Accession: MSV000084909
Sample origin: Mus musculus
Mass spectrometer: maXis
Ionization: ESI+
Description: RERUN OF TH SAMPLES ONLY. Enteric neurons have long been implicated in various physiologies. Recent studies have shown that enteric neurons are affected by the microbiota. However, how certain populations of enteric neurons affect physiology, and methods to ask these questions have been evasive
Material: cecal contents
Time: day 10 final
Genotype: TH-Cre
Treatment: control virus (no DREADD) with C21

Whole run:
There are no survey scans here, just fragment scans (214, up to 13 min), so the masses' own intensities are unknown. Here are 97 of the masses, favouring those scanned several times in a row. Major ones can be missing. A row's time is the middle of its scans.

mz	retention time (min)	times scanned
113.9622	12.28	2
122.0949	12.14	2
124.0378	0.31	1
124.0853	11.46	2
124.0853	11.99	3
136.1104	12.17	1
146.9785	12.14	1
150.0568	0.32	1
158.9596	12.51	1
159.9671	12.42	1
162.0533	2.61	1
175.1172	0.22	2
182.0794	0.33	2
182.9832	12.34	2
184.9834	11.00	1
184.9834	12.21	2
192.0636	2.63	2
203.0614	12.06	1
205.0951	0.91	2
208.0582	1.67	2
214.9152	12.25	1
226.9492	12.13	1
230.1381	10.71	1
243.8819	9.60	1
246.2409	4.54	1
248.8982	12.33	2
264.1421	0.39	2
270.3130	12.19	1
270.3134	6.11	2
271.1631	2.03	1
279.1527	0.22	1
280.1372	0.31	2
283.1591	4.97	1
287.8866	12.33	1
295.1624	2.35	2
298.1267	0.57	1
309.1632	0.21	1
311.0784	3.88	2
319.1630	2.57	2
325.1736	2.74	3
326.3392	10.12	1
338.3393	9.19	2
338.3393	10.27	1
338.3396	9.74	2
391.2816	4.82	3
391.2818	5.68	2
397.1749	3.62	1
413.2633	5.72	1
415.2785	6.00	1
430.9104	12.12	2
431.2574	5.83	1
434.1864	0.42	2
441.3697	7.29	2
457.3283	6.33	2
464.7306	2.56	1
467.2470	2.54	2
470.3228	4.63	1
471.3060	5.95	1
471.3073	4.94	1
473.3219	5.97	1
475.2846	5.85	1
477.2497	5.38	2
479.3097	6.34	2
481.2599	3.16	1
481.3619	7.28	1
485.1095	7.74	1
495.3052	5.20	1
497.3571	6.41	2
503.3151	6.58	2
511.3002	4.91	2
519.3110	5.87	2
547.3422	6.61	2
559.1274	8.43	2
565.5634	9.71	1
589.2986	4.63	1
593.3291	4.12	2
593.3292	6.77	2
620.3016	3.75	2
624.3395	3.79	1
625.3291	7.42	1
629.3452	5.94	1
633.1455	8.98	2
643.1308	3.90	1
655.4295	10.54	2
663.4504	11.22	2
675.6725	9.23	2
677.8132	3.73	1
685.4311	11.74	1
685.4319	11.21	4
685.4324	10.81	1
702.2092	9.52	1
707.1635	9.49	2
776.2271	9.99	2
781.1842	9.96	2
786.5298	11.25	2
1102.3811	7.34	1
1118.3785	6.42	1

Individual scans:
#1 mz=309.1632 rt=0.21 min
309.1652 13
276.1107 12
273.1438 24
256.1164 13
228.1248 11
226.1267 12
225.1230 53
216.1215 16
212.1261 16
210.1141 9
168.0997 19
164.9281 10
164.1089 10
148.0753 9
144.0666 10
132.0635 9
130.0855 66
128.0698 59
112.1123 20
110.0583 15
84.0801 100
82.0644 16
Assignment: Tentatively fructosyl-lysine, NC(CCCCNCC(=O)C(O)C(O)C(O)CO)C(=O)O (C12H24N2O7, [M+H]+). Likely class: Carboxylic acids and derivatives.
Candidates for C12H24N2O7 [M+H]+, with the chance of each:
- fructosyl-lysine, NC(CCCCNCC(=O)C(O)C(O)C(O)CO)C(=O)O: 0.58
- NC(CCCCNCC1(O)OCC(O)C(O)C1O)C(=O)O: 0.06
- e-Fructoselysine, NC(CCCCNCC1(O)OC(CO)C(O)C1O)C(=O)O: 0.05
- none of these: 0.31
Fragment ions:
- 309.1652: precursor
- 273.1438: C12H21N2O5+ loss of 2 H2O
- 256.1164: C12H18NO5+ loss of 2 H2O + NH3
- 225.1230: C11H17N2O3+
- 216.1215: C10H18NO4+ loss of C2H7NO3
- 212.1261: C11H18NO3+
- 148.0753: C9H10NO+
- 130.0855: C6H12NO2+
- 128.0698: C6H10NO2+
- 112.1123: C7H14N+
- 84.0801: C5H10N+
- 82.0644: C5H8N+

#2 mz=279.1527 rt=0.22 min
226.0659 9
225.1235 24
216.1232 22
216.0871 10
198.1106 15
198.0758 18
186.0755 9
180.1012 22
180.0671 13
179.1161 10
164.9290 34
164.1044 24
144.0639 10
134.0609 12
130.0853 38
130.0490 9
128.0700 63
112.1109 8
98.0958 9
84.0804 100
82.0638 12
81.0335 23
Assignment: Tentatively NC(CCCCNCC(=O)C(O)C(O)CO)C(=O)O (C11H22N2O6, [M+H]+).
Candidates for C11H22N2O6 [M+H]+, with the chance of each:
- NC(CCCCNCC(=O)C(O)C(O)CO)C(=O)O: 0.67
- NC(CCCCNCC1(O)OCC(O)C1O)C(=O)O: 0.03
- none of these: 0.30
Fragment ions:
- 198.1106: C10H16NO3+
- 198.0758: C9H12NO4+
- 186.0755: C8H12NO4+
- 180.1012: C10H14NO2+
- 179.1161: C10H15N2O+
- 144.0639: C6H10NO3+
- 130.0853: C6H12NO2+
- 130.0490: C5H8NO3+
- 128.0700: C6H10NO2+
- 112.1109: C7H14N+
- 98.0958: C6H12N+
- 84.0804: C5H10N+
- 82.0638: C5H8N+
- 81.0335: C5H5O+

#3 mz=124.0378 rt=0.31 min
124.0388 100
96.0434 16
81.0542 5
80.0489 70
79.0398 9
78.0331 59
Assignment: [M+H]+ of C6H5NO2, probably nicotinic acid, O=C(O)c1cccnc1. Likely class: Pyridines and derivatives.
Candidates for C6H5NO2 [M+H]+, with the chance of each:
- nicotinic acid, O=C(O)c1cccnc1: 0.89
- none of these: 0.11
Fragment ions:
- 124.0388: precursor
- 96.0434: C5H6NO+ loss of CO
- 80.0489: C5H6N+ loss of CO2
- 78.0331: C5H4N+ loss of CH2O2

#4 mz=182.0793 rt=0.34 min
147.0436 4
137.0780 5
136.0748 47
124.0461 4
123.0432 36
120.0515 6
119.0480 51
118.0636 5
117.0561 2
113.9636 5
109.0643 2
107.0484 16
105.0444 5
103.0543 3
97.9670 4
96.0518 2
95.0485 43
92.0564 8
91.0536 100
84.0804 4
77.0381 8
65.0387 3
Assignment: Tyrosine, C9H11NO3, [M+H]+, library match (level 2). SMILES c1(O)ccc(CC(N)C(=O)O)cc1.
Fragment ions:
- 147.0436: C9H7O2+ loss of H2O + NH3
- 136.0748: C8H10NO+ tyrosine immonium
- 123.0432: C7H7O2+ loss of C2H5NO
- 119.0480: C8H7O+ loss of CH5NO2
- 118.0636: C8H8N+ loss of CH2O2 + H2O
- 109.0643: C7H9O+ (*Cc1ccc(O)cc1)
- 107.0484: C7H7O+ hydroxybenzyl
- 103.0543: C8H7+ loss of CH5NO3
- 95.0485: C6H7O+ (*c1ccc(O)cc1)
- 91.0536: C7H7+ benzyl/tropylium
- 77.0381: C6H5+ phenyl
- 65.0387: C5H5+

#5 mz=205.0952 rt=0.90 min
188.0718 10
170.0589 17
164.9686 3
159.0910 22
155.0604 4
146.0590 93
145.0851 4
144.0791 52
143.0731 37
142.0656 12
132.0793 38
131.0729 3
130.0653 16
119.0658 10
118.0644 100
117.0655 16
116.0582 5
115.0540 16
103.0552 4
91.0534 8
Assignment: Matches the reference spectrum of Tryptophan. Formula C11H12N2O2, ion [M+H]+, structure NC(Cc1c[nH]c2ccccc12)C(=O)O. Compound class: Organoheterocyclic compounds / Indoles and derivatives.
Fragment ions:
- 170.0589: C11H8NO+ loss of H2O + NH3
- 159.0910: C10H11N2+ tryptophan immonium
- 146.0590: C9H8NO+ loss of C2H5NO
- 144.0791: C10H10N+ loss of CH3NO2
- 132.0793: C9H10N+ (*Cc1c[nH]c2ccccc12)
- 118.0644: C8H8N+ (*c1c[nH]c2ccccc12)
- 117.0655: C4H9N2O2+ loss of C7H4
- 115.0540: C9H7+ loss of C2H6N2O2
- 91.0534: C7H7+

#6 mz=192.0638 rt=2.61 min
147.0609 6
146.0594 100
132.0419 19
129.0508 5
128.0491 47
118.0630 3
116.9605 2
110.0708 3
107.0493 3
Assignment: [M+H]+ of C10H9NO3, probably (2-oxo-2,3-dihydro-1H-indol-3-yl)acetic acid, O=C(O)CC1C(O)=Nc2ccccc21.
Candidates for C10H9NO3 [M+H]+, with the chance of each:
- (2-oxo-2,3-dihydro-1H-indol-3-yl)acetic acid, O=C(O)CC1C(O)=Nc2ccccc21: 0.88
- none of these: 0.12
Fragment ions:
- 146.0594: C9H8NO+ loss of CH2O2
- 128.0491: C9H6N+ loss of CH2O2 + H2O

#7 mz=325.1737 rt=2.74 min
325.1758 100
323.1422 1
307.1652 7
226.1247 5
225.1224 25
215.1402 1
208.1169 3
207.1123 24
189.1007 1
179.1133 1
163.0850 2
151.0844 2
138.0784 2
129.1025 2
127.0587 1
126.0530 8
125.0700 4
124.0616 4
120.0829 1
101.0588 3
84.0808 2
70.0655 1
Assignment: Ion C16H25N2O5+, likely [M+H]+ of C16H24N2O5; structure open. This scan alone may not settle the call.
Fragment ions:
- 325.1758: precursor
- 225.1224: C11H17N2O3+
- 207.1123: C11H15N2O2+
- 189.1007: C11H13N2O+
- 163.0850: C9H11N2O+
- 125.0700: C6H9N2O+
- 124.0616: C6H8N2O+•
- 101.0588: C5H9O2+
- 84.0808: C5H10N+
- 70.0655: C4H8N+

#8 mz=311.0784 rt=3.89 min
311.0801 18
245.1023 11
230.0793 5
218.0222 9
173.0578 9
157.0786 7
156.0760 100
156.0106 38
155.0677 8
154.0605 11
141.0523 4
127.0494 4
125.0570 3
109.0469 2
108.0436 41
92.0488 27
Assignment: [M+H]+ of C12H14N4O4S, probably Sulfadimethoxine, COc1cc(NS(=O)(=O)c2ccc(N)cc2)nc(OC)n1.
Candidates for C12H14N4O4S [M+H]+, with the chance of each:
- Sulfadimethoxine, COc1cc(NS(=O)(=O)c2ccc(N)cc2)nc(OC)n1: 0.79
- sulphamoprine, COc1cc(OC)nc(NS(=O)(=O)c2ccc(N)cc2)n1: 0.09
- Sulfadoxine, COc1ncnc(NS(=O)(=O)c2ccc(N)cc2)c1OC: 0.05
- none of these: 0.07
Fragment ions:
- 311.0801: precursor
- 245.1023: C12H13N4O2+ loss of H2O2S
- 218.0222: C6H8N3O4S+ (*S(=O)(=O)Nc1cc(OC)nc(OC)n1)
- 156.0760: C6H10N3O2+ (*Nc1cc(OC)nc(OC)n1)
- 156.0106: C6H6NO2S+ (*S(=O)(=O)c1ccc(N)cc1)
- 154.0605: C6H8N3O2+ (*Nc1cc(OC)nc(OC)n1)
- 108.0436: C6H6NO+
- 92.0488: C6H6N+ (*c1ccc(N)cc1)

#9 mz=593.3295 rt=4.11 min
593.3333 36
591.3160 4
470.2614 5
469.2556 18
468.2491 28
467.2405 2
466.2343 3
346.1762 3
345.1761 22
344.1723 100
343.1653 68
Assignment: Ion C33H45N4O6+, likely [M+H]+ of C33H44N4O6; structure open. Likely class: Tetrapyrroles and derivatives.
Candidates for C33H44N4O6 [M+H]+, with the chance of each:
- CCC1=C(C)C(=O)NC1CC1=NC(=Cc2[nH]c(CC3NC(=O)C(CC)C3C)c(C)c2CCC(=O)O)C(CCC(=O)O)=C1C (in silico): 0.12
- CCC=C(C)C(Cc1[nH]c(C=C2N=C(CC3NC(=O)C(C)=C3CC)C(C)=C2CCC(=O)O)c(CCC(=O)O)c1C)NC=O: 0.04
- none of these: 0.84
Fragment ions:
- 593.3333: precursor
- 469.2556: C28H37O6+
- 344.1723: C22H22N3O+

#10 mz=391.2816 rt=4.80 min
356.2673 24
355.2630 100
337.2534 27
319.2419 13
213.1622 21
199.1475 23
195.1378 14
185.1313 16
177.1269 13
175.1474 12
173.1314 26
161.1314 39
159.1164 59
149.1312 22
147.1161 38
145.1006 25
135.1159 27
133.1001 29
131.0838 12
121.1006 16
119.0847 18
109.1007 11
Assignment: Ion C24H39O4+, likely [M+H]+ of C24H38O4; structure open.
Candidates, with the chance of each:
- CC(CCC(=O)O)C1CCC2C3CC(=O)C4CC(O)CCC4(C)C3CCC12C as [M+H]+: 0.16
- 3beta,7beta-Dihydroxychol-5-en-24-oic Acid, CC(CCC(=O)O)C1CCC2C3C(O)C=C4CC(O)CCC4(C)C3CCC12C as [M+H]+: 0.06
- Muricholic acid, CC(CCC(=O)O)C1CCC2C3C(O)C(O)C4CC(O)CCC4(C)C3CCC12C as [M+H-H2O]+: 0.04
- 12alpha-hydroxy-3-oxo-5beta-cholan-24-oate, CC(CCC(=O)O)C1CCC2C3CCC4CC(=O)CCC4(C)C3CC(O)C12C as [M+H]+: 0.04
- none of these: 0.70
Fragment ions:
- 355.2630: C24H35O2+ loss of 2 H2O
- 319.2419: C24H31+
- 213.1622: C16H21+
- 199.1475: C15H19+
- 195.1378: C12H19O2+
- 185.1313: C14H17+
- 177.1269: C12H17O+
- 175.1474: C13H19+
- 173.1314: C13H17+
- 161.1314: C12H17+
- 159.1164: C12H15+
- 149.1312: C11H17+
- 147.1161: C11H15+
- 145.1006: C11H13+
- 135.1159: C10H15+
- 133.1001: C10H13+
- 131.0838: C10H11+
- 121.1006: C9H13+
- 119.0847: C9H11+
- 109.1007: C8H13+

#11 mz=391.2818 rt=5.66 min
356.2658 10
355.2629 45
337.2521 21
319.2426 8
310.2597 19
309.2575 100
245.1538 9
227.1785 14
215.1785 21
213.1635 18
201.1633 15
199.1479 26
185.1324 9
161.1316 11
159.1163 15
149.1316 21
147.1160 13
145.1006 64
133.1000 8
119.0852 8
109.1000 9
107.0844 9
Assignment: [M+H]+ of 12-Ketolithocholic acid (C24H38O4); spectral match. CC(CCC(=O)O)C1CCC2C3CCC4CC(O)CCC4(C)C3CC(=O)C12C. Compound class: Steroids and steroid derivatives.
Fragment ions:
- 355.2629: C24H35O2+ loss of 2 H2O
- 337.2521: C24H33O+ loss of 3 H2O
- 309.2575: C23H33+
- 227.1785: C17H23+
- 215.1785: C16H23+
- 213.1635: C16H21+
- 201.1633: C15H21+
- 199.1479: C15H19+
- 185.1324: C14H17+
- 161.1316: C12H17+
- 159.1163: C12H15+
- 149.1316: C11H17+
- 147.1160: C11H15+
- 145.1006: C11H13+
- 133.1000: C10H13+
- 119.0852: C9H11+
- 109.1000: C8H13+
- 107.0844: C8H11+

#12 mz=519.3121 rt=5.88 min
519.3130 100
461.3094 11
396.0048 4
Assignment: Tentatively CCCCCCCCOCCOCCOCCOCCOCCOCCOCCOCC(=O)O (C24H48O10, [M+Na]+). This scan alone may not settle the call.
Candidates for C24H48O10 [M+Na]+, with the chance of each:
- CCCCCCCCOCCOCCOCCOCCOCCOCCOCCOCC(=O)O: 0.54
- none of these: 0.46
Fragment ions:
- 519.3130: precursor
- 461.3094: C24H45O8+

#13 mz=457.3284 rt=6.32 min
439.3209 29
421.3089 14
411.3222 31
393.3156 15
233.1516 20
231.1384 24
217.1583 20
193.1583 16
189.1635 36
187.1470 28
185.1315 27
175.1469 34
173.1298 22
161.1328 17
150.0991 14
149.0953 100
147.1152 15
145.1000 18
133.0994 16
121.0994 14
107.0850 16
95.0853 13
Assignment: Ion C29H45O4+, likely [M+H]+ of C29H44O4; structure open.
Candidates for C29H44O4 [M+H]+, with the chance of each:
- 30-Norhederagenin, C=C1CCC2(C(=O)O)CCC3(C)C(=CCC4C5(C)CCC(O)C(C)(CO)C5CCC43C)C2C1: 0.11
- CC(C)=CCCC1=C2C(CC3(C)C2CC(O)C2C4(C)CCC(O)C(C)C4CCC23C)OC1=O: 0.04
- none of these: 0.85
Fragment ions:
- 421.3089: C29H41O2+ loss of 2 H2O
- 411.3222: C28H43O2+ loss of CH2O2
- 233.1516: C15H21O2+
- 217.1583: C15H21O+
- 193.1583: C13H21O+
- 189.1635: C14H21+
- 187.1470: C14H19+
- 185.1315: C14H17+
- 175.1469: C13H19+
- 149.0953: C10H13O+
- 147.1152: C11H15+
- 145.1000: C11H13+
- 133.0994: C10H13+
- 121.0994: C9H13+
- 107.0850: C8H11+
- 95.0853: C7H11+

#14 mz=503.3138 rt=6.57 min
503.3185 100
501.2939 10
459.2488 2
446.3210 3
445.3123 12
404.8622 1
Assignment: Ion C24H48NaO9+, likely [M+Na]+ of C24H48O9; structure open. This scan alone may not settle the call.
Candidates for C24H48O9 [M+Na]+, with the chance of each:
- CCCCCCCCCCOCCOCCOCCOCCOCCOCCOCC(=O)O: 0.33
- none of these: 0.67

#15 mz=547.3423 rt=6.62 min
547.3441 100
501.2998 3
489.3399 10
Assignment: Ion C26H52NaO10+, likely [M+Na]+ of C26H52O10; structure open. This scan alone may not settle the call.
Candidates for C26H52O10 [M+Na]+, with the chance of each:
- CCCCCCCCCCOCCOCCOCCOCCOCCOCCOCCOCC(=O)O: 0.37
- none of these: 0.63
Fragment ions:
- 547.3441: precursor
- 501.2998: C24H46NaO9+ loss of C2H6O
- 489.3399: C26H49O8+

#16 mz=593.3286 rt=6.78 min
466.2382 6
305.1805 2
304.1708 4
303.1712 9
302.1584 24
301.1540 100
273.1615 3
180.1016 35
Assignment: Ion C33H45N4O6+, likely [M+H]+ of C33H44N4O6; structure open. Likely class: Tetrapyrroles and derivatives.
Candidates for C33H44N4O6 [M+H]+, with the chance of each:
- Urobilinogen, CCC1=C(C)C(Cc2[nH]c(Cc3[nH]c(CC4NC(=O)C(C)=C4CC)c(C)c3CCC(=O)O)c(CCC(=O)O)c2C)NC1=O: 0.45
- none of these: 0.55
Fragment ions:
- 301.1540: C17H21N2O3+
- 180.1016: C10H14NO2+

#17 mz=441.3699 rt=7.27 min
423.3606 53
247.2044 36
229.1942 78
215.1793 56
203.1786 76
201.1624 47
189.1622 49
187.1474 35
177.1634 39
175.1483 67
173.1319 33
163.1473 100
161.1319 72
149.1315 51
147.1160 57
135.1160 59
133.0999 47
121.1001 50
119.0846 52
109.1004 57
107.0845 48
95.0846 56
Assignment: Level 2: Soyaspongenol C | C30H48O2 | [M+H]+ | CC1(C)C=CC2(C)CCC3(C)C(=CCC4C5(C)CCC(O)C(C)(CO)C5CCC43C)C2C1. Compound class: Lipids and lipid-like molecules > Prenol lipids.
Fragment ions:
- 423.3606: C30H47O+ loss of H2O
- 247.2044: C17H27O+
- 229.1942: C17H25+
- 215.1793: C16H23+
- 203.1786: C15H23+
- 201.1624: C15H21+
- 189.1622: C14H21+
- 187.1474: C14H19+
- 177.1634: C13H21+
- 173.1319: C13H17+
- 163.1473: C12H19+
- 161.1319: C12H17+
- 149.1315: C11H17+
- 147.1160: C11H15+
- 135.1160: C10H15+
- 133.0999: C10H13+
- 121.1001: C9H13+
- 119.0846: C9H11+
- 109.1004: C8H13+
- 107.0845: C8H11+
- 95.0846: C7H11+

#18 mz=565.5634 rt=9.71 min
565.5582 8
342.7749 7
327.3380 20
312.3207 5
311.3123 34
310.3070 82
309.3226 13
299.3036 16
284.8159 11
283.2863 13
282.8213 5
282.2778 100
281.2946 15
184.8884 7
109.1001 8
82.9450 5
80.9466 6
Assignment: Likely N-[2-(hexadecanoylamino)ethyl]octadecanamide, CCCCCCCCCCCCCCCCCC(=O)NCCNC(=O)CCCCCCCCCCCCCCC or a close isomer (C36H72N2O2, [M+H]+).
Fragment ions:
- 565.5582: precursor
- 310.3070: C20H40NO+
- 309.3226: C20H41N2+
- 299.3036: C18H39N2O+
- 282.2778: C18H36NO+
- 281.2946: C18H37N2+
- 109.1001: C8H13+

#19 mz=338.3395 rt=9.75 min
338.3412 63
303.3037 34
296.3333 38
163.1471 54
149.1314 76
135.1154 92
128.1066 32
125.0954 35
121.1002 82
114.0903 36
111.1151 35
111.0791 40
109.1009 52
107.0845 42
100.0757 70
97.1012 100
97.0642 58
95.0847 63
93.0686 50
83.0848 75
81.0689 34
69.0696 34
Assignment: Lipid FA 22:1 amide (C22H43NO, [M+H]+), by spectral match. The chain is known only by its carbons and double bonds. Compound class: fatty acid amide.
Fragment ions:
- 338.3412: precursor
- 303.3037: C22H39+ loss of H2O + NH3
- 163.1471: C12H19+
- 149.1314: C11H17+
- 135.1154: C10H15+
- 128.1066: C7H14NO+
- 125.0954: C8H13O+
- 121.1002: C9H13+
- 114.0903: C6H12NO+
- 111.1151: C8H15+
- 111.0791: C7H11O+
- 109.1009: C8H13+
- 107.0845: C8H11+
- 100.0757: C5H10NO+
- 97.1012: C7H13+
- 97.0642: C6H9O+
- 95.0847: C7H11+
- 93.0686: C7H9+
- 83.0848: C6H11+
- 81.0689: C6H9+
- 69.0696: C5H9+

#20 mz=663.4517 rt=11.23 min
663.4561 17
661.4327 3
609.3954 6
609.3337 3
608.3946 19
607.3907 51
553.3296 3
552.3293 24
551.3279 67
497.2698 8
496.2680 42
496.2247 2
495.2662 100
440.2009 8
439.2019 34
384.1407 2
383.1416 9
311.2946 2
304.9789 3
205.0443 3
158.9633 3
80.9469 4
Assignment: Putatively Tris(2,4-di-tert-butylphenyl)phosphate (C42H63O4P, [M+H]+): CC(C)(C)c1ccc(OP(=O)(Oc2ccc(C(C)(C)C)cc2C(C)(C)C)Oc2ccc(C(C)(C)C)cc2C(C)(C)C)c(C(C)(C)C)c1.
Fragment ions:
- 663.4561: precursor
- 607.3907: C38H56O4P+ loss of C4H8
- 551.3279: C34H48O4P+
- 439.2019: C26H32O4P+

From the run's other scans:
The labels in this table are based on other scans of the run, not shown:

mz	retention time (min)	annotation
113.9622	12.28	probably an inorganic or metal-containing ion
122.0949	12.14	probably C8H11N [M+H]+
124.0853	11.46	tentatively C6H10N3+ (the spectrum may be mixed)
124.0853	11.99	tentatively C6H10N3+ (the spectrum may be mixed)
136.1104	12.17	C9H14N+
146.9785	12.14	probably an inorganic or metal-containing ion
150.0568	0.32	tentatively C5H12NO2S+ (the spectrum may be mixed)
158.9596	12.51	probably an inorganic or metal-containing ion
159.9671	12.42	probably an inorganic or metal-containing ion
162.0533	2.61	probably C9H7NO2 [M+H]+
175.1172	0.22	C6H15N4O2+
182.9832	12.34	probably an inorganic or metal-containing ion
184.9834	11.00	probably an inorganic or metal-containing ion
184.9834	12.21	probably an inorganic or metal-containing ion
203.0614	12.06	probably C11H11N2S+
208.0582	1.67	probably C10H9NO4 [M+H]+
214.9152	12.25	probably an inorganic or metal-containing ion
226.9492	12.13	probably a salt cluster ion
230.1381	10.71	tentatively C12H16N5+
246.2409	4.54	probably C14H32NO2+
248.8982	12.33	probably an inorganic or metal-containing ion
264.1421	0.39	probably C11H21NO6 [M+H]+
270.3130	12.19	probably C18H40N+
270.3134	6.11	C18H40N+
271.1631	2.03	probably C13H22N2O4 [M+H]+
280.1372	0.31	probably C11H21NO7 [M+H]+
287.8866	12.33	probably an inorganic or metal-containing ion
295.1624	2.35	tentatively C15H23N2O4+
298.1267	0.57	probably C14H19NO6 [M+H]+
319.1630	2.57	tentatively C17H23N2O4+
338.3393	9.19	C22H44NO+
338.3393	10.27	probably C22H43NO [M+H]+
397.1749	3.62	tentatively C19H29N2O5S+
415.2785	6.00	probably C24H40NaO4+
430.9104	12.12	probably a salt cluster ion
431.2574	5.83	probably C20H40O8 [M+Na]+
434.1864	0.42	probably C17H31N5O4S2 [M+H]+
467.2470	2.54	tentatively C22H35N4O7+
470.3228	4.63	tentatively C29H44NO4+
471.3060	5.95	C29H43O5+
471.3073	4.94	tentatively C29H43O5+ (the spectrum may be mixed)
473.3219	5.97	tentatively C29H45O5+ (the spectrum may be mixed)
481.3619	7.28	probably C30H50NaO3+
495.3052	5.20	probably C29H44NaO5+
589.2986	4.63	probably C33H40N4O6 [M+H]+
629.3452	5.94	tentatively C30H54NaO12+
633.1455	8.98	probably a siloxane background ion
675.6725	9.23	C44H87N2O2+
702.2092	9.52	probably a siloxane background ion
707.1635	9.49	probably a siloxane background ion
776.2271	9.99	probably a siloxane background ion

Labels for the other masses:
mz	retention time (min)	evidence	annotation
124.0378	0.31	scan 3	likely nicotinic acid, C6H5NO2 [M+H]+
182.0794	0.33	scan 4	putatively Tyrosine, C9H11NO3 [M+H]+
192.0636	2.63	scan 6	likely (2-oxo-2,3-dihydro-1H-indol-3-yl)acetic acid, C10H9NO3 [M+H]+
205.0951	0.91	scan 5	putatively Tryptophan, C11H12N2O2 [M+H]+
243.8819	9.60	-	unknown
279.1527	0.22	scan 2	tentatively NC(CCCCNCC(=O)C(O)C(O)CO)C(=O)O, C11H22N2O6 [M+H]+
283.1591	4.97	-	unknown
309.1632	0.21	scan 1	tentatively fructosyl-lysine, C12H24N2O7 [M+H]+
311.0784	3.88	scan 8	likely Sulfadimethoxine, C12H14N4O4S [M+H]+, often an added standard
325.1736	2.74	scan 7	probably C16H24N2O5 [M+H]+
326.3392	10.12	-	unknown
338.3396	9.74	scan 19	putatively FA 22:1 amide, C22H43NO [M+H]+, usually a lab contaminant
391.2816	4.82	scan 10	probably C24H38O4 [M+H]+
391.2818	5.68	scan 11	putatively 12-Ketolithocholic acid, C24H38O4 [M+H]+
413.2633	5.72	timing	probably [M+Na]+ of the molecule that gives 391.2818 (putatively 12-Ketolithocholic acid)
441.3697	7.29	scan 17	putatively Soyaspongenol C, C30H48O2 [M+H]+
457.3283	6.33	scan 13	probably C29H44O4 [M+H]+
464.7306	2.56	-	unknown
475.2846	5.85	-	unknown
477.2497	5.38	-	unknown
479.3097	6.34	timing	probably [M+Na]+ of the molecule that gives 457.3283 (C29H44O4)
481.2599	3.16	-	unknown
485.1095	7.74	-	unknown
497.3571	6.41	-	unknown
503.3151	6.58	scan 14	probably C24H48O9 [M+Na]+
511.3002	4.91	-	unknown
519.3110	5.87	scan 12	tentatively CCCCCCCCOCCOCCOCCOCCOCCOCCOCCOCC(=O)O, C24H48O10 [M+Na]+, usually a lab contaminant
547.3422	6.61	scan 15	probably C26H52O10 [M+Na]+
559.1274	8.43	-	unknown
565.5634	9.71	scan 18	likely N-[2-(hexadecanoylamino)ethyl]octadecanamide or an isomer, C36H72N2O2 [M+H]+, usually a lab contaminant
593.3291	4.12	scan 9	probably C33H44N4O6 [M+H]+
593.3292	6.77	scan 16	probably C33H44N4O6 [M+H]+
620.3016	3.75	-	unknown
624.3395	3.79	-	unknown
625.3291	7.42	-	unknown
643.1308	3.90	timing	probably [2M+Na]+ of the molecule that gives 311.0784 (likely Sulfadimethoxine), often an added standard
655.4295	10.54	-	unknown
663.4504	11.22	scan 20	putatively Tris(2,4-di-tert-butylphenyl)phosphate, C42H63O4P [M+H]+, usually a lab contaminant
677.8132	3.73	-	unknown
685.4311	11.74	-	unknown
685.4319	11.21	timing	probably [M+Na]+ of the molecule that gives 663.4504 (putatively Tris(2,4-di-tert-butylphenyl)phosphate), usually a lab contaminant
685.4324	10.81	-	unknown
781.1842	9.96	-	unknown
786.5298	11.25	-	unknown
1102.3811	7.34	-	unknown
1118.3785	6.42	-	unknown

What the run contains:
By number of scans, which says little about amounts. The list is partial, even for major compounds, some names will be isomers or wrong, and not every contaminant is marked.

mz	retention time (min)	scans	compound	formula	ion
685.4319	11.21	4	putatively Tris(2,4-di-tert-butylphenyl)phosphate, usually a lab contaminant	C42H63O4P	probably [M+Na]+
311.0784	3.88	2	likely Sulfadimethoxine, often an added standard	C12H14N4O4S	[M+H]+
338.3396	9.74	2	putatively FA 22:1 amide, usually a lab contaminant	C22H43NO	[M+H]+
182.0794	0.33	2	putatively Tyrosine	C9H11NO3	[M+H]+
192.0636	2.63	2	likely (2-oxo-2,3-dihydro-1H-indol-3-yl)acetic acid	C10H9NO3	[M+H]+
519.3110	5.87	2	tentatively CCCCCCCCOCCOCCOCCOCCOCCOCCOCCOCC(=O)O, usually a lab contaminant	C24H48O10	[M+Na]+
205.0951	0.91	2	putatively Tryptophan	C11H12N2O2	[M+H]+
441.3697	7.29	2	putatively Soyaspongenol C	C30H48O2	[M+H]+
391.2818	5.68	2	putatively 12-Ketolithocholic acid	C24H38O4	[M+H]+
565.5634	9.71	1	likely N-[2-(hexadecanoylamino)ethyl]octadecanamide or an isomer, usually a lab contaminant	C36H72N2O2	[M+H]+
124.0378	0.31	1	likely nicotinic acid	C6H5NO2	[M+H]+
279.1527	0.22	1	tentatively NC(CCCCNCC(=O)C(O)C(O)CO)C(=O)O	C11H22N2O6	[M+H]+
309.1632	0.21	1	tentatively fructosyl-lysine	C12H24N2O7	[M+H]+